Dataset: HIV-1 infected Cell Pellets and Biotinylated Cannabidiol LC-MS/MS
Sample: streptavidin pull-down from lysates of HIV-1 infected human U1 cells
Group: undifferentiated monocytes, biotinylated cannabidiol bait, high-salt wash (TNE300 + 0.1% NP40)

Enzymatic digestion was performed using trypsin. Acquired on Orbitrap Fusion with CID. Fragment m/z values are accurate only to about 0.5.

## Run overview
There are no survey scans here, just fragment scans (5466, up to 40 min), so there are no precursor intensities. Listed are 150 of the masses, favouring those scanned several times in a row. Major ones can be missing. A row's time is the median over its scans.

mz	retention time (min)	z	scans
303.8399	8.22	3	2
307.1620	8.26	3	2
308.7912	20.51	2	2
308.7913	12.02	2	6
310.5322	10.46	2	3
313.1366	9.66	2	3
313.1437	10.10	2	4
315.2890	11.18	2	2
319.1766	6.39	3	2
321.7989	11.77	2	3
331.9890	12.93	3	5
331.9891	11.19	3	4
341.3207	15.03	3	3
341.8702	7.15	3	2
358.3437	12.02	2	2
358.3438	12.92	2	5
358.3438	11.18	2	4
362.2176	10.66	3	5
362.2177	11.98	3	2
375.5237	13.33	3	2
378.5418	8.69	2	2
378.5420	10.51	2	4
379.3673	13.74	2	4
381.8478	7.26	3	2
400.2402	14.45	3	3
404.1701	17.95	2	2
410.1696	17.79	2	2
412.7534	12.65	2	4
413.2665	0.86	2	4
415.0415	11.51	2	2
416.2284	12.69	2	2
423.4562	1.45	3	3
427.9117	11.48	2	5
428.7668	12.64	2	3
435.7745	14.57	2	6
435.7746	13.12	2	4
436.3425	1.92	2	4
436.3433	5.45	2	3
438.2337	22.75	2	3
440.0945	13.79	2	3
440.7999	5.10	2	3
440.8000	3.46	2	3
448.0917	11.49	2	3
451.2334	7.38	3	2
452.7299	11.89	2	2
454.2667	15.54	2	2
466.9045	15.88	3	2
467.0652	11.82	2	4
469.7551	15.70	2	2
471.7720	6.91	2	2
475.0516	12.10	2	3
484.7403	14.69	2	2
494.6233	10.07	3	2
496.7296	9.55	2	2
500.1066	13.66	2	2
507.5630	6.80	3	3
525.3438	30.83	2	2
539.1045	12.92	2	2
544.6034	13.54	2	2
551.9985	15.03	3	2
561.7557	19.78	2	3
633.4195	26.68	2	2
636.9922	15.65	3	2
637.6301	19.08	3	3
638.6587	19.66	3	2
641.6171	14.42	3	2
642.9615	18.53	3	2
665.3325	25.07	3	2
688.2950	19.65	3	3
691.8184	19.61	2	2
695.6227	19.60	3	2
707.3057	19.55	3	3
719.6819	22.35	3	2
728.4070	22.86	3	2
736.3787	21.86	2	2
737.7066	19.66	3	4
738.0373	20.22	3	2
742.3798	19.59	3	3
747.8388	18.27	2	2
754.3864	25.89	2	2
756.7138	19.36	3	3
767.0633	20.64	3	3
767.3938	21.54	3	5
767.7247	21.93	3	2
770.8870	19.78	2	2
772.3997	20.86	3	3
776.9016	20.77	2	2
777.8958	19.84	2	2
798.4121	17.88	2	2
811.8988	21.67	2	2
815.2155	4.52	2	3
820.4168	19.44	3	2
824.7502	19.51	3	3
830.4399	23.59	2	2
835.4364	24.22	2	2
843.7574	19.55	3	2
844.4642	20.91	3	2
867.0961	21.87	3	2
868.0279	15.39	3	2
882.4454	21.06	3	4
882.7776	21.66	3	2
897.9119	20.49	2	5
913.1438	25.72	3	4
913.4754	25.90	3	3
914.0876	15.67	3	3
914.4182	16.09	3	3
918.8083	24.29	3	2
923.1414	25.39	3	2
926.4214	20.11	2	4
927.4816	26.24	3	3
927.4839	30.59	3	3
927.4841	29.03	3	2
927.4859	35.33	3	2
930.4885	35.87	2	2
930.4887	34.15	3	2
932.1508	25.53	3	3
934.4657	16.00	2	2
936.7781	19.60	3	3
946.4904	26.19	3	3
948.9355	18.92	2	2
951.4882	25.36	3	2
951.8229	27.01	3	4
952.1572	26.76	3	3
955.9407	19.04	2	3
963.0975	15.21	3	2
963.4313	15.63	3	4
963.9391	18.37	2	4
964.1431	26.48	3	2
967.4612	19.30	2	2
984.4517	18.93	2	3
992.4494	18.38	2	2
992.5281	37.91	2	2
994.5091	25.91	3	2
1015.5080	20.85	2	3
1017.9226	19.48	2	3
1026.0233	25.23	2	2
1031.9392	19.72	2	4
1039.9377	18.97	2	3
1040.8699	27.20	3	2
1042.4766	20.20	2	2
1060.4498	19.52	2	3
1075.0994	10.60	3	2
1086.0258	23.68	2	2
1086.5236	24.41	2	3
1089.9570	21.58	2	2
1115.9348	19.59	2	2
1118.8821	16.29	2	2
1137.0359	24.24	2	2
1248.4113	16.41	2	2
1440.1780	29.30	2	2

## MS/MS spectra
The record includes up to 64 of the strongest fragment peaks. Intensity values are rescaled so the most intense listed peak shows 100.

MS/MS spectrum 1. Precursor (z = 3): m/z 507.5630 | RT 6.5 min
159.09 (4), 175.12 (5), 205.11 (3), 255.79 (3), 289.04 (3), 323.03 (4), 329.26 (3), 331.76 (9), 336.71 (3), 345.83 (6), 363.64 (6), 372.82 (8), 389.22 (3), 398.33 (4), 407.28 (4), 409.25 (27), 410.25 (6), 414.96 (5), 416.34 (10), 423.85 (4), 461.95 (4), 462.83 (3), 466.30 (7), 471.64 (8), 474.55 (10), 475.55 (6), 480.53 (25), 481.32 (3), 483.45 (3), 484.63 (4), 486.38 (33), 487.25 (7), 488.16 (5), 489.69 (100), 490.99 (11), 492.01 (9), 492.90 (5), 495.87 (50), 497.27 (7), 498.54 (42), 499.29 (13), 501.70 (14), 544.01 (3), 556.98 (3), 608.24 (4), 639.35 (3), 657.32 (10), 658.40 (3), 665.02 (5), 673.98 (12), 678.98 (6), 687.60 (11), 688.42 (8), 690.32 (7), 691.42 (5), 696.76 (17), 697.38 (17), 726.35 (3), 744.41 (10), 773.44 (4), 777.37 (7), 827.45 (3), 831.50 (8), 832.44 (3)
What each peak is: 175.12: y1; 409.25: y3; 657.32: y5; 744.41: y6; 372.82: y6 2+; 831.50: y7; 416.34: y7 2+; 696.76: y11 2+; 690.32: b5; 777.37: b6; 673.98: b11 2+; 639.35: y5-H2O; 501.70: p-H2O 3+; 159.09: imm W; 410.25: y3 iso1; 658.40: y5 iso1; 832.44: y7 iso1
Sequence: KC(+57.02)QSWSSM(+15.99)TPHR
Posterior probability: 0.99
Protein: Plasminogen (PLG, P00747)

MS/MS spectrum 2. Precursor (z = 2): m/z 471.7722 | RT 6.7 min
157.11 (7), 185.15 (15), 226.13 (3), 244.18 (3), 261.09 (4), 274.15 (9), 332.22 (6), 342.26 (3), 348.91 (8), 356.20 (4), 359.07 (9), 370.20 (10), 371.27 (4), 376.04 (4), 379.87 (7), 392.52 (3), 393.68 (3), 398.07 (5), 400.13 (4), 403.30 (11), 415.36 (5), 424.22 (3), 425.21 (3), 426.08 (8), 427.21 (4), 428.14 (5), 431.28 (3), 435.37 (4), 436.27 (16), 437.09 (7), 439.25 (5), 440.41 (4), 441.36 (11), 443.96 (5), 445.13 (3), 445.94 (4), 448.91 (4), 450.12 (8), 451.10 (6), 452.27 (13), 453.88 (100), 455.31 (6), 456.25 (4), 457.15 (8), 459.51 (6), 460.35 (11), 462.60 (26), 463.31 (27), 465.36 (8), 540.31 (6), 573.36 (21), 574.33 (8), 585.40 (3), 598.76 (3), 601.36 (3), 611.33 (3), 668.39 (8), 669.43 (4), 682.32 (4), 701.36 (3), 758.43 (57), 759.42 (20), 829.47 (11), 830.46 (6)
What each peak is: 261.09: y2; 332.22: y3; 403.30: y4; 573.36: y6; 701.36: y7; 758.43: y8; 829.47: y9; 185.15: b2; 370.20: b4; 540.31: b6; 611.33: b7; 682.32: b8; 244.18: y2-NH3; 452.27: b5-NH3; 157.11: a2; 342.26: a4; 462.60: p-H2O 2+; 574.33: y6 iso1; 759.42: y8 iso1; 830.46: y9 iso1
Sequence: IAGQVAAANK
Posterior probability: 0.99
Protein: Small ribosomal subunit protein eS19 (RPS19, P39019)

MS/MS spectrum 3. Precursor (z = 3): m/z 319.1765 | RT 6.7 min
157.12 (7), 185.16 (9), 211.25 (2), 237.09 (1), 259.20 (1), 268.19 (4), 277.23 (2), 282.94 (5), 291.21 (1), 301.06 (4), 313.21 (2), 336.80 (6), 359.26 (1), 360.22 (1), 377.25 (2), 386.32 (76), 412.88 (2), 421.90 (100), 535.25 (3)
What each peak is: 535.25: y4; 268.19: y4 2+; 336.80: y5 2+; 386.32: y6 2+; 421.90: y7 2+; 185.16: b2; 412.88: y7-H2O 2+; 313.21: p-H2O 3+
Sequence: IAVHC(+57.02)TVR
Posterior probability: 0.99
Protein: Large ribosomal subunit protein uL5 (RPL11, P62913)

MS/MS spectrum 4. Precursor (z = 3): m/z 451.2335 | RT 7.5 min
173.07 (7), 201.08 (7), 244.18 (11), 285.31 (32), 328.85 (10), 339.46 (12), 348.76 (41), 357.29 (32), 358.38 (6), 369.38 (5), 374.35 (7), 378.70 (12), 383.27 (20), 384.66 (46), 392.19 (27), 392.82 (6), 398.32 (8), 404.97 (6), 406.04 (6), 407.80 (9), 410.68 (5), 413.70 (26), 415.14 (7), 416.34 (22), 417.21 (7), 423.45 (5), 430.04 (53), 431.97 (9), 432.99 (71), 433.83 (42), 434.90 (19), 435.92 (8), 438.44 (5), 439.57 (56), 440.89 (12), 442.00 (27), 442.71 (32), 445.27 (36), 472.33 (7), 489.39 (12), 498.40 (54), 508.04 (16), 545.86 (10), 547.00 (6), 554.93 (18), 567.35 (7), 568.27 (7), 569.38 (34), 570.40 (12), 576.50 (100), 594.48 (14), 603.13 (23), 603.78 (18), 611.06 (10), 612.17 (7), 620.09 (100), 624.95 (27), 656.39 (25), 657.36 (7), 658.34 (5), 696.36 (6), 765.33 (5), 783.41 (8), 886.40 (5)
What each peak is: 244.18: y2; 357.29: y3; 472.33: y4; 569.38: y5; 285.31: y5 2+; 656.39: y6; 328.85: y6 2+; 886.40: y8; 508.04: y9 2+; 576.50: y10 2+; 384.66: y10 3+; 620.09: y11 2+; 413.70: y11 3+; 201.08: b2; 696.36: b6; 348.76: b6 2+; 783.41: b7; 392.19: b7 2+; 440.89: b8 2+; 498.40: b9 2+; 554.93: b10 2+; 603.13: b11 2+; 611.06: y11-H2O 2+; 765.33: b7-H2O; 383.27: b7-H2O 2+; 431.97: b8-H2O 2+; 489.39: b9-H2O 2+; 545.86: b10-H2O 2+; 594.48: b11-H2O 2+; 173.07: a2; 445.27: p-H2O 3+; 358.38: y3 iso1; 570.40: y5 iso1; 657.36: y6 iso1
Sequence: LSHKDDSPDLPK
Posterior probability: 0.99
Protein: Albumin (ALB, P02769, Bos taurus), a common contaminant

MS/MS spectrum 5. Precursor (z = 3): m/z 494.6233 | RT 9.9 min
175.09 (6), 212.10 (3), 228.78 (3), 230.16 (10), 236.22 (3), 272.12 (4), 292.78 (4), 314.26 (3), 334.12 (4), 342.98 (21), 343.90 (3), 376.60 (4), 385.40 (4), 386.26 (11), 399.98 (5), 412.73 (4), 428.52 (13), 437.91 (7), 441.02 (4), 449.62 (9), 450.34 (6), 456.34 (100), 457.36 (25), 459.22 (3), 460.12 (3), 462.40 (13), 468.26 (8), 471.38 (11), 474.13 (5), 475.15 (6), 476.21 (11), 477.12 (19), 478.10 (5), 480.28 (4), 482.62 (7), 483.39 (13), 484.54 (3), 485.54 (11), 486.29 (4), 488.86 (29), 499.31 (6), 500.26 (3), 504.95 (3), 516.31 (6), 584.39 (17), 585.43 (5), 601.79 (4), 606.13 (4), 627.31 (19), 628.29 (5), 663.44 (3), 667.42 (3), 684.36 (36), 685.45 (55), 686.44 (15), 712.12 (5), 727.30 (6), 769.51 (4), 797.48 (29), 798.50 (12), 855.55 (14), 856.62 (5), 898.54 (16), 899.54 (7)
What each peak is: 175.09: y1; 456.34: y4; 584.39: y5; 685.45: y6; 399.98: y7 2+; 855.55: y8; 428.52: y8 2+; 663.44: y12 2+; 272.12: b2; 386.26: b3; 499.31: b4; 627.31: b5; 684.36: b6; 797.48: b7; 898.54: b8; 449.62: b8 2+; 483.39: y9-H2O 2+; 342.98: b6 2+ or b9 3+; 488.86: p-H2O 3+; 457.36: y4 iso1; 585.43: y5 iso1; 628.29: b5 iso1; 686.44: y6 iso1; 856.62: y8 iso1; 899.54: b8 iso1
Sequence: RDNIQGITKPAIR
Posterior probability: 0.99
Protein: Histone H4 (H4C1, P62805)

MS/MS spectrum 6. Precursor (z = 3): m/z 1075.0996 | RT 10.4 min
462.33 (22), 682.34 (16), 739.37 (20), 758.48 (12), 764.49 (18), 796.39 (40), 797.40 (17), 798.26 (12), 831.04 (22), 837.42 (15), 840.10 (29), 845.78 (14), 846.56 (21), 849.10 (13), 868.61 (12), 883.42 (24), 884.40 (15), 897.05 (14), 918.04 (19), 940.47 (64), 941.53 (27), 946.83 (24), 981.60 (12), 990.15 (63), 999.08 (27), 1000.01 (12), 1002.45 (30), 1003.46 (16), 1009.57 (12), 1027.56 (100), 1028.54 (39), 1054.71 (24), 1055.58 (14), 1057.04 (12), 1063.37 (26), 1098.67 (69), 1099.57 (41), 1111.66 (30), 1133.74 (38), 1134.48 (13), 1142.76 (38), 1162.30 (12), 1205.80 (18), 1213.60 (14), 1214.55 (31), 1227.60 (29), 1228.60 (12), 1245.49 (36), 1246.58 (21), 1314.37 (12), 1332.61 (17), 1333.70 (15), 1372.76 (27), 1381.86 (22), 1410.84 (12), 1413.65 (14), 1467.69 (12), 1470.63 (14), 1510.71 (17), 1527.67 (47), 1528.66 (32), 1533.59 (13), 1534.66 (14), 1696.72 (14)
What each peak is: 462.33: y6; 682.34: y8; 739.37: y9; 796.39: y10; 883.42: y11; 940.47: y12; 1027.56: y13; 1098.67: y14; 1227.60: y15; 1413.65: y17; 1470.63: y18; 1527.67: y19; 764.49: y19 2+; 845.78: y20 2+; 918.04: y22 2+; 946.83: y23 2+; 990.15: y24 2+; 1111.66: y27 2+; 1213.60: y29 2+; 1314.37: y32 2+; 1002.45: b13; 1245.49: b16; 1332.61: b17; 1533.59: b20; 1696.72: b21; 849.10: b21 2+; 999.08: b25 2+; 1063.37: b26 2+; 1142.76: b28 2+; 1214.55: b30 2+; 1381.86: b34 2+; 1009.57: y13-H2O; 758.48: b20-H2O 2+; 840.10: b21-H2O 2+; 868.61: b22-H2O 2+; 897.05: b23-H2O 2+; 1133.74: b28-H2O 2+; 1372.76: b34-H2O 2+; 1054.71: y25 2+ or b26-H2O 2+; 1510.71: b38 2+ or y19-NH3; 797.40: y10 iso1; 884.40: y11 iso1; 941.53: y12 iso1; 1003.46: b13 iso1; 1028.54: y13 iso1; 1099.57: y14 iso1; 1228.60: y15 iso1; 1246.58: b16 iso1; 1333.70: b17 iso1; 1528.66: y19 iso1; 1534.66: b20 iso1
Sequence: GGSGGSHGGGSGFGGESGGSYGGGEEASGSGGGYGGGSGK
Posterior probability: 0.99
Protein: Keratin, type I cytoskeletal 9 (KRT9, P35527) (or a close relative), a common contaminant

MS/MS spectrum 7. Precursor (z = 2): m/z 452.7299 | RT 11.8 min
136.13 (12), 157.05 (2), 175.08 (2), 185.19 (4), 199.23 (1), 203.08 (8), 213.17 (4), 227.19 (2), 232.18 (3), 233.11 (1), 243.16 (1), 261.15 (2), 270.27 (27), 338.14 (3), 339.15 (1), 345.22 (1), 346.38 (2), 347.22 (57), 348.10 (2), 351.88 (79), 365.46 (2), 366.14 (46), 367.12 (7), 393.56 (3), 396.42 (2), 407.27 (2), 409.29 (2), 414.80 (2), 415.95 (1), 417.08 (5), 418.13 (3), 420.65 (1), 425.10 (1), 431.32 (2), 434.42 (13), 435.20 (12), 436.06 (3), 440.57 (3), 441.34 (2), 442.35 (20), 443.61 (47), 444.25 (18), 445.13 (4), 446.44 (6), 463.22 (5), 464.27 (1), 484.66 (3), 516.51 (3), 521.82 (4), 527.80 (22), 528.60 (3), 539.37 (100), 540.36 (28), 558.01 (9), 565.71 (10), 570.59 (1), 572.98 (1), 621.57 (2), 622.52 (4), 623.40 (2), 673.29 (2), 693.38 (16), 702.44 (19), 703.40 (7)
What each peak is: 232.18: y2; 442.35: y4; 539.37: y5; 270.27: y5 2+; 702.44: y6; 351.88: y6 2+; 203.08: b2; 366.14: b3; 463.22: b4; 185.19: b2-H2O; 338.14: a3; 443.61: p-H2O 2+; 136.13: imm Y; 367.12: b3 iso1; 464.27: b4 iso1; 540.36: y5 iso1; 703.40: y6 iso1
Sequence: SDYPPLGR
Posterior probability: 0.99
Protein: Elongation factor 1-alpha 1 (EEF1A1, P68104) (or a close relative)

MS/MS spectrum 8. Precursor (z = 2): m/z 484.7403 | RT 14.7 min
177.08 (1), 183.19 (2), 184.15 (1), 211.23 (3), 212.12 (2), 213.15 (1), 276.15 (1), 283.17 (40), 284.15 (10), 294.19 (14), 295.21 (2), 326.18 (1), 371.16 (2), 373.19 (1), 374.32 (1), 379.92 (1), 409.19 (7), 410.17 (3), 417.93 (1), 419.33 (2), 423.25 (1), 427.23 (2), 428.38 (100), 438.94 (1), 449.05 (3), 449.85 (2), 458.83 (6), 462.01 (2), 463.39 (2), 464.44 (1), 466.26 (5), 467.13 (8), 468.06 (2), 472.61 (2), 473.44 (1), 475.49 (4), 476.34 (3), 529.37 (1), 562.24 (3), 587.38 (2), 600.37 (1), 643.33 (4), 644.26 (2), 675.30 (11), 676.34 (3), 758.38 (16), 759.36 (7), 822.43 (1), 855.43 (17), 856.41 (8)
What each peak is: 294.19: y2; 643.33: y5; 758.38: y6; 855.43: y7; 428.38: y7 2+; 211.23: b2; 675.30: b6; 419.33: y7-H2O 2+; 183.19: a2; 644.26: y5 iso1; 676.34: b6 iso1; 759.36: y6 iso1; 856.41: y7 iso1
Sequence: LPDGYEFK
Posterior probability: 0.99
Protein: Galectin-1 (LGALS1, P09382)

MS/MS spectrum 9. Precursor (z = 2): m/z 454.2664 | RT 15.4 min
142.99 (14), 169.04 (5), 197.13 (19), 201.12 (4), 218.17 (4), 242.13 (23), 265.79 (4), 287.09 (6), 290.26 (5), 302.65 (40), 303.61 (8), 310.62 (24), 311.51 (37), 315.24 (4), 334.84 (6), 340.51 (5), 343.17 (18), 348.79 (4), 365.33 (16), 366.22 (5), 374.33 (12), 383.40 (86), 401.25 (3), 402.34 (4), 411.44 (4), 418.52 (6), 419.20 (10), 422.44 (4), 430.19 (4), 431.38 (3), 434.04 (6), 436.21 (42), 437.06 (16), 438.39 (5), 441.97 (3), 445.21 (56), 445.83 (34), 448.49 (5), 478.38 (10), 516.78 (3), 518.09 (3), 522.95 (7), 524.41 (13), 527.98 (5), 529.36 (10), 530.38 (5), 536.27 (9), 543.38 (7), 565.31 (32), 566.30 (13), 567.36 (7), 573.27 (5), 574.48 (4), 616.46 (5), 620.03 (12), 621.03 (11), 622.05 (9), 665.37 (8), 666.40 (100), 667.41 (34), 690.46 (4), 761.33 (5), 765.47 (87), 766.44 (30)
What each peak is: 218.17: y2; 365.33: y3; 478.38: y4; 565.31: y5; 666.40: y6; 765.47: y7; 383.40: y7 2+; 419.20: y8 2+; 142.99: b2; 242.13: b3; 343.17: b4; 430.19: b5; 543.38: b6; 690.46: b7; 761.33: b8; 201.12: y2-NH3; 374.33: y7-H2O 2+; 315.24: a4; 445.21: p-H2O 2+; 366.22: y3 iso1; 566.30: y5 iso1; 667.41: y6 iso1; 766.44: y7 iso1
Sequence: AAVTSLFAK
Posterior probability: 0.99
Protein: Hemoglobin fetal subunit beta (P02081, Bos taurus) (or a close relative), a common contaminant

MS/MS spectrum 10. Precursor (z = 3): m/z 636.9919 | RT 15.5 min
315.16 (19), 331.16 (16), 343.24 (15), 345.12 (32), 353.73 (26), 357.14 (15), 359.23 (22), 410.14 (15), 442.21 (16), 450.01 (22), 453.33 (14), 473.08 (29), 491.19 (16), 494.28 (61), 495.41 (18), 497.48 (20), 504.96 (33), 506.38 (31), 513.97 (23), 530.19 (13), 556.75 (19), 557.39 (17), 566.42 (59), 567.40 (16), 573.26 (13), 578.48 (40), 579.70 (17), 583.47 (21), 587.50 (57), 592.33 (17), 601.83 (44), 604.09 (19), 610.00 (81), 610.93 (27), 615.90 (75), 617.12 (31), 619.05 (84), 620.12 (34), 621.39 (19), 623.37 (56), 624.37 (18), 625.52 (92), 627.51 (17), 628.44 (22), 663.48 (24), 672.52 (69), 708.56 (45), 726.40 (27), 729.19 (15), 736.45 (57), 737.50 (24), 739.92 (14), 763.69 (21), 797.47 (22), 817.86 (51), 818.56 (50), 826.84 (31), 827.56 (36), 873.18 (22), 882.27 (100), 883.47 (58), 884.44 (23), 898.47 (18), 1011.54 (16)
What each peak is: 494.28: y4; 623.37: y5; 736.45: y6; 883.47: y7; 1011.54: y8; 506.38: y8 2+; 556.75: y9 2+; 592.33: y10 2+; 672.52: y11 2+; 729.19: y12 2+; 826.84: y14 2+; 453.33: b5; 566.42: b6; 726.40: b7; 797.47: b8; 898.47: b9; 450.01: b9 2+; 513.97: b10 2+; 587.50: b11 2+; 708.56: b13 2+; 882.27: b16 2+; 495.41: y4 iso1; 567.40: b6 iso1; 624.37: y5 iso1; 737.50: y6 iso1; 884.44: y7 iso1
Sequence: AGKPVIC(+57.02)ATQM(+15.99)LESM(+15.99)IK
Posterior probability: 0.99
Protein: Pyruvate kinase PKM (PKM, P14618)

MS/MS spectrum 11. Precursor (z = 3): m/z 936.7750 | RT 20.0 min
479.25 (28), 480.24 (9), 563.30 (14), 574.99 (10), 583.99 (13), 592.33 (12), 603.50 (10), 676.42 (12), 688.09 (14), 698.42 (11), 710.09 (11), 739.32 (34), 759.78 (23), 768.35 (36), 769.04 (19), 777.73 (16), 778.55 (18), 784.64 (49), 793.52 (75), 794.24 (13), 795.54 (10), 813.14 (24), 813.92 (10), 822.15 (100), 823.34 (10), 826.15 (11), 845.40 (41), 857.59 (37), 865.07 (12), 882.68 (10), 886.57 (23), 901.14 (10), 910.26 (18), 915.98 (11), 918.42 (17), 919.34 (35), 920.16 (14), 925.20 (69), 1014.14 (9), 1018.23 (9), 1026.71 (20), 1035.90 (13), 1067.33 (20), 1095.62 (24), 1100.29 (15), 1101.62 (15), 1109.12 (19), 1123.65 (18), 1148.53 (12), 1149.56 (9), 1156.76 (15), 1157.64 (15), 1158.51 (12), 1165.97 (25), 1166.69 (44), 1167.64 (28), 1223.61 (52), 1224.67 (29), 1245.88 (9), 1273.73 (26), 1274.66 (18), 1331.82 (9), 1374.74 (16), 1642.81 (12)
What each peak is: 479.25: y4; 592.33: y5; 739.32: y6; 886.57: y7; 1101.62: y9; 1273.73: y11; 1374.74: y12; 688.09: y12 2+; 793.52: y14 2+; 1642.81: y15; 822.15: y15 2+; 857.59: y16 2+; 1067.33: y20 2+; 1123.65: y21 2+; 563.30: b6; 676.42: b7; 1095.62: b11; 1166.69: b12; 583.99: b12 2+; 1223.61: b13; 768.35: b16 2+; 826.15: b17 2+; 1035.90: b21 2+; 1109.12: b22 2+; 1165.97: b23 2+; 1245.88: b24 2+; 1331.82: b26 2+; 784.64: y14-H2O 2+; 1148.53: b12-H2O; 603.50: b13-H2O 2+; 845.40: b18-H2O 2+; 1026.71: b21-H2O 2+; 1100.29: b22-H2O 2+; 1156.76: b23-H2O 2+; 480.24: y4 iso1; 1149.56: b12-H2O iso1; 1167.64: b12 iso1; 1224.67: b13 iso1; 1274.66: y11 iso1
Sequence: HTGPGILSM(+15.99)ANAGPNTN(+0.98)GSQFFIC(+57.02)TAK
Posterior probability: 0.98
Protein: Peptidyl-prolyl cis-trans isomerase A (PPIA, P62937)

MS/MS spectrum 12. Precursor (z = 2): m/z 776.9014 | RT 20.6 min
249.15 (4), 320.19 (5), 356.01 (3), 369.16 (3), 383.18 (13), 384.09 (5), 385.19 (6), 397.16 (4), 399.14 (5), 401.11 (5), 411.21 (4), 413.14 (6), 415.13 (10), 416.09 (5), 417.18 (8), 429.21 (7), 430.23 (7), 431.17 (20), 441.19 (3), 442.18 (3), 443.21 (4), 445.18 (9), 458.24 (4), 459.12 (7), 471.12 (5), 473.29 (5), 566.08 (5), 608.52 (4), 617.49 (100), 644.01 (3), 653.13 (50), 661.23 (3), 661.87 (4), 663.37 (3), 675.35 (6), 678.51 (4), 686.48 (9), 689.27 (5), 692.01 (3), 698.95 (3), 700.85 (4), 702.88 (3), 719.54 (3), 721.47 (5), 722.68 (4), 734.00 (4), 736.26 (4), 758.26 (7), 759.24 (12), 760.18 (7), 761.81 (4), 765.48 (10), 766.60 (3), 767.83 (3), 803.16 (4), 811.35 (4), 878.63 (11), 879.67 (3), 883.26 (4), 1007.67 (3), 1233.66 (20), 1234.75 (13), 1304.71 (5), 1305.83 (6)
What each peak is: 678.51: y6; 765.48: y7; 383.18: y7 2+; 878.63: y8; 1007.67: y9; 1233.66: y11; 617.49: y11 2+; 1304.71: y12; 653.13: y12 2+; 249.15: b2; 320.19: b3; 417.18: b4; 675.35: b6; 1305.83: b12; 766.60: y7 iso1; 879.67: y8 iso1; 1234.75: y11 iso1
Sequence: TFAPEEISAM(+15.99)VLTK
Posterior probability: 0.99
Protein: Endoplasmic reticulum chaperone BiP (HSPA5, P11021)

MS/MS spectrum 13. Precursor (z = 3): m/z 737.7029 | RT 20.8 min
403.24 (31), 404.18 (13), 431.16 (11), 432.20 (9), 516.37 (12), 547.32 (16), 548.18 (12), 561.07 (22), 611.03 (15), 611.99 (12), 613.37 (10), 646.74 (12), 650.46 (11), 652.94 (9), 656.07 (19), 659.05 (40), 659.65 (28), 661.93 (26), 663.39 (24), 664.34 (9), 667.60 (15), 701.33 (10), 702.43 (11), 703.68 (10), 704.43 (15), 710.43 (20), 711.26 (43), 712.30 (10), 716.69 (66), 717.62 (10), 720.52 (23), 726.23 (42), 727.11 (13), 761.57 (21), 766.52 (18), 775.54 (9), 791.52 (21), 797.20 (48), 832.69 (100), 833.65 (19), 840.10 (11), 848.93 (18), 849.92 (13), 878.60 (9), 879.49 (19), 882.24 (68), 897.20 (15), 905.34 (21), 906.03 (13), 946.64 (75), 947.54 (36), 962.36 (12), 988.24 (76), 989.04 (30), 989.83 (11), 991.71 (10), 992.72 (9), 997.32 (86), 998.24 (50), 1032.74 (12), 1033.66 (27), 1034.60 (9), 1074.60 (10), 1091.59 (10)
What each peak is: 403.24: y4; 516.37: y5; 663.39: y6; 791.52: y7; 1091.59: y10; 611.03: y11 2+; 667.60: y12 2+; 716.69: y13 2+; 561.07: b10 2+; 711.26: b13 2+; 997.32: b18 2+
Sequence: LGEHNIDVLEGNEQFINAAK
Posterior probability: 0.90
Protein: Trypsin (P00761, Sus scrofa), a common contaminant

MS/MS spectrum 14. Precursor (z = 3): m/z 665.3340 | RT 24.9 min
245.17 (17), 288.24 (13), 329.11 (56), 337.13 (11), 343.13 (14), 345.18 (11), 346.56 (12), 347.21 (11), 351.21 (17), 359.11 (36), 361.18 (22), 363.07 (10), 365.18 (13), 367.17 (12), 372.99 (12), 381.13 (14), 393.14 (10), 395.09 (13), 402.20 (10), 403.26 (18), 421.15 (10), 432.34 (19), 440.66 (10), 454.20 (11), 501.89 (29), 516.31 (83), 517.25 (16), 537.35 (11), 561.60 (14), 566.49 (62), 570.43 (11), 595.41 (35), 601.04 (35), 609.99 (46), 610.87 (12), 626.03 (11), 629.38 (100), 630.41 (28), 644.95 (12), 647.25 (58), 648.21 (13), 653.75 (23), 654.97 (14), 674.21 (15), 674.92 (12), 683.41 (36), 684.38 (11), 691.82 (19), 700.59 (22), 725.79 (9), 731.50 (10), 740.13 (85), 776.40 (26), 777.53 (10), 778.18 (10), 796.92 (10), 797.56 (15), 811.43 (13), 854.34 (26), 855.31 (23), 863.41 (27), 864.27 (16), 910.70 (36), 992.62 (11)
What each peak is: 288.24: y2; 402.20: y3; 516.31: y4; 629.38: y5; 776.40: y6; 863.41: y7; 432.34: y7 2+; 570.43: y9 2+; 700.59: y11 2+; 595.41: b5; 501.89: b8 2+; 566.49: b9 2+; 609.99: b10 2+; 683.41: b11 2+; 740.13: b12 2+; 796.92: b13 2+; 854.34: b14 2+; 910.70: b15 2+; 517.25: y4 iso1; 630.41: y5 iso1; 777.53: y6 iso1; 864.27: y7 iso1
Sequence: THNLEPYFESFINNLR
Posterior probability: 0.99
Protein: Keratin, type II cytoskeletal 1 (KRT1, P04264) (or a close relative), a common contaminant

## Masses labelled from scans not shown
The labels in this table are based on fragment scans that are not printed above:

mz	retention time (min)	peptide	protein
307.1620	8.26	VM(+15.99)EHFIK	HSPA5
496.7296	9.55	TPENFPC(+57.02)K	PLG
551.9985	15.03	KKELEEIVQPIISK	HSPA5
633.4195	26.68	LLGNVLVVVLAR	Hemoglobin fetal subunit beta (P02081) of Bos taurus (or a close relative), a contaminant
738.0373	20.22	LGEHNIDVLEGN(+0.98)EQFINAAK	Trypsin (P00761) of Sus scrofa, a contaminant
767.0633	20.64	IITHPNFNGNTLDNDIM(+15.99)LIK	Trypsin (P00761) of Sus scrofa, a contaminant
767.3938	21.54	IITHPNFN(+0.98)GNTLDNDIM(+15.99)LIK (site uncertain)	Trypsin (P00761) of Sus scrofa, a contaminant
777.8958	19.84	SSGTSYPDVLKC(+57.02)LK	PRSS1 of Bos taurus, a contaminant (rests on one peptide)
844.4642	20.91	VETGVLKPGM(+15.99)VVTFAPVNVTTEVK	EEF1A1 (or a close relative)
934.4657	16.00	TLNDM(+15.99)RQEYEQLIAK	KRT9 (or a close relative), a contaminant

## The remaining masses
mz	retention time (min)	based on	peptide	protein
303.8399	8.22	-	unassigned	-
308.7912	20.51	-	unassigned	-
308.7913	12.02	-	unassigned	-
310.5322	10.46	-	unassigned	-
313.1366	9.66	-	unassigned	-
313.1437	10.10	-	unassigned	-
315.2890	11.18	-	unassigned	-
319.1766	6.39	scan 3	IAVHC(+57.02)TVR	RPL11
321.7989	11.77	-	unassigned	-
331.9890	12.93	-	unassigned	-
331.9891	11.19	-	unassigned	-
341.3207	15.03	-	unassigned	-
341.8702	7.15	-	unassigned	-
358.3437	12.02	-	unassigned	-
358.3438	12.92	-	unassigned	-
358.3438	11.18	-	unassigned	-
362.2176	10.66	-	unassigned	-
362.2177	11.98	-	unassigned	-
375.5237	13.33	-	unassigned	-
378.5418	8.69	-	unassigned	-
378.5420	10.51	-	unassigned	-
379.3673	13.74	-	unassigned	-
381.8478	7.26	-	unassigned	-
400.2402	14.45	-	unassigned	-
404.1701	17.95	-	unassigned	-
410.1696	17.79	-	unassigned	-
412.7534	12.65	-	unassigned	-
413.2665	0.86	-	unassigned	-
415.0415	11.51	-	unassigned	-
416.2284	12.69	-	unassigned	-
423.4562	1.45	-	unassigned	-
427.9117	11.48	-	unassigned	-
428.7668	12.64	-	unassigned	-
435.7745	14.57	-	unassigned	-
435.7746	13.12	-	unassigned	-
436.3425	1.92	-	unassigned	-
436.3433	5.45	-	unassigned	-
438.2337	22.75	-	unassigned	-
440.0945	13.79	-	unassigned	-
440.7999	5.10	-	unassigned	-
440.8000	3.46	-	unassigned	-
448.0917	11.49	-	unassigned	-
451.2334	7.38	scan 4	LSHKDDSPDLPK	ALB of Bos taurus, a contaminant
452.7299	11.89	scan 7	SDYPPLGR	EEF1A1 (or a close relative)
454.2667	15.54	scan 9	AAVTSLFAK	Hemoglobin fetal subunit beta (P02081) of Bos taurus (or a close relative), a contaminant
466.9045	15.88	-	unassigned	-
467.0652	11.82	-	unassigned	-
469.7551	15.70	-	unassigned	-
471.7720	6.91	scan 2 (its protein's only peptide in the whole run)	IAGQVAAANK	RPS19 (rests on one peptide)
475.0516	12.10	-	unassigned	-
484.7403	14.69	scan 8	LPDGYEFK	LGALS1
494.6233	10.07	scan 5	RDNIQGITKPAIR	H4C1
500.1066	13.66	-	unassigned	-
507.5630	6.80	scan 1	KC(+57.02)QSWSSM(+15.99)TPHR	PLG
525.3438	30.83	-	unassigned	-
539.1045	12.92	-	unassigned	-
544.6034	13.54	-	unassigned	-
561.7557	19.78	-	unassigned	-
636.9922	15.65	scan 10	AGKPVIC(+57.02)ATQM(+15.99)LESM(+15.99)IK	PKM
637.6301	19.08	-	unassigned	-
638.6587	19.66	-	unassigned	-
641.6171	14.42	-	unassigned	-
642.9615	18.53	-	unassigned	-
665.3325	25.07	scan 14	THNLEPYFESFINNLR	KRT1 (or a close relative), a contaminant
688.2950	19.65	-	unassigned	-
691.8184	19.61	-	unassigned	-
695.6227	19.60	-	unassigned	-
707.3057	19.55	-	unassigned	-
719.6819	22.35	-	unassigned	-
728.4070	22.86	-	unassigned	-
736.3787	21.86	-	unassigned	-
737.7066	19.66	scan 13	LGEHNIDVLEGNEQFINAAK	Trypsin (P00761) of Sus scrofa, a contaminant
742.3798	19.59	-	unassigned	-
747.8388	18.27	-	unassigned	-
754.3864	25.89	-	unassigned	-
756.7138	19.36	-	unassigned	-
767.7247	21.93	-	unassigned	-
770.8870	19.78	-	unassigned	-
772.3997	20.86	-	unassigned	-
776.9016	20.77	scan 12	TFAPEEISAM(+15.99)VLTK	HSPA5
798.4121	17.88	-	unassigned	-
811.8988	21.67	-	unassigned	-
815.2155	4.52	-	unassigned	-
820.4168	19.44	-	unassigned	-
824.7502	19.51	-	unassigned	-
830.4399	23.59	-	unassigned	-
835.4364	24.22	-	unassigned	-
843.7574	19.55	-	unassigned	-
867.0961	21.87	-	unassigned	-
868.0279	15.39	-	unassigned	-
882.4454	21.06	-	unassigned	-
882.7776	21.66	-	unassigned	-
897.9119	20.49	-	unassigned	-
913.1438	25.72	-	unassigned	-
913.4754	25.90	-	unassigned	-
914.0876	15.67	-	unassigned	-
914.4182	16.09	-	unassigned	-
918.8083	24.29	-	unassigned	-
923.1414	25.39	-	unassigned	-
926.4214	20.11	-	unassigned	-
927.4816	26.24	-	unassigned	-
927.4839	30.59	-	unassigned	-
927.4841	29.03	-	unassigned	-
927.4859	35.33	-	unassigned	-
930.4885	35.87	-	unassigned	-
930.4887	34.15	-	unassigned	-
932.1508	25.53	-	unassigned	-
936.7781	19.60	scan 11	HTGPGILSM(+15.99)ANAGPNTN(+0.98)GSQFFIC(+57.02)TAK	PPIA
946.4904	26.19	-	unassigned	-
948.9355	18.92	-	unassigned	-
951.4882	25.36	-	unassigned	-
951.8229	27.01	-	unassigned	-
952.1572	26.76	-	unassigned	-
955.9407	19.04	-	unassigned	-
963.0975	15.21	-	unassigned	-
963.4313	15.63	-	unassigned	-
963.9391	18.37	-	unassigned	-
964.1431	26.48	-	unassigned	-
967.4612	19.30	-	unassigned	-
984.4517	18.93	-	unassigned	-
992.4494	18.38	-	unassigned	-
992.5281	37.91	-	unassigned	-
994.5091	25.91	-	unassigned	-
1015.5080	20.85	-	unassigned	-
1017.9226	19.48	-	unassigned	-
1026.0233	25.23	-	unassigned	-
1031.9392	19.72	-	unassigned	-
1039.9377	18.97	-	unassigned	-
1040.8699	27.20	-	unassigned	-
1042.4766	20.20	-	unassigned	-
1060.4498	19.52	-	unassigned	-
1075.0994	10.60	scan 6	GGSGGSHGGGSGFGGESGGSYGGGEEASGSGGGYGGGSGK	KRT9 (or a close relative), a contaminant
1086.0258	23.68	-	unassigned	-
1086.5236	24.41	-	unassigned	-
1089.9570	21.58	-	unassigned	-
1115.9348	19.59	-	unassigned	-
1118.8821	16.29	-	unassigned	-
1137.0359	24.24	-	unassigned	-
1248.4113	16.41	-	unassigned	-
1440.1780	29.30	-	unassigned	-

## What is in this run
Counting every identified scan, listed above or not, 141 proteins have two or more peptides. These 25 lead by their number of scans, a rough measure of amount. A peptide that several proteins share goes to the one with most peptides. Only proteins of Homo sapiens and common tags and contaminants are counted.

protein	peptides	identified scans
Trypsin (P00761, Sus scrofa), a common contaminant	11	62
Actin, cytoplasmic 1 (ACTB, P60709)	34	52
Keratin, type II cytoskeletal 1 (KRT1, P04264), a common contaminant	30	44
Tubulin beta chain (TUBB, P07437)	29	38
Keratin, type I cytoskeletal 9 (KRT9, P35527), a common contaminant	21	36
Albumin (ALB, P02769, Bos taurus), a common contaminant	30	34
ATP synthase F(1) complex subunit alpha, mitochondrial (ATP5F1A, P25705)	20	24
Endoplasmic reticulum chaperone BiP (HSPA5, P11021)	19	23
Protein disulfide-isomerase A3 (PDIA3, P30101)	19	22
Tubulin alpha-1B chain (TUBA1B, P68363) (or a close relative)	14	18
Peptidyl-prolyl cis-trans isomerase A (PPIA, P62937)	10	18
Elongation factor 1-alpha 1 (EEF1A1, P68104) (or a close relative)	13	17
Heat shock cognate 71 kDa protein (HSPA8, P11142)	16	16
Coronin-1A (CORO1A, P31146)	14	16
ATP synthase peripheral stalk subunit OSCP, mitochondrial (ATP5PO, P48047)	11	16
Hemoglobin fetal subunit beta (P02081, Bos taurus), a common contaminant	13	15
Galectin-1 (LGALS1, P09382)	10	15
Protein disulfide-isomerase (P4HB, P07237)	12	12
Large ribosomal subunit protein eL20 (RPL18A, Q02543)	10	11
Profilin-1 (PFN1, P07737)	8	11
Plasminogen (PLG, P00747)	5	11
Prolyl 4-hydroxylase subunit alpha-1 (P4HA1, P13674)	10	10
60 kDa heat shock protein, mitochondrial (HSPD1, P10809)	10	10
Coatomer subunit alpha (COPA, P53621)	10	10
Large ribosomal subunit protein uL30 (RPL7, P18124)	9	10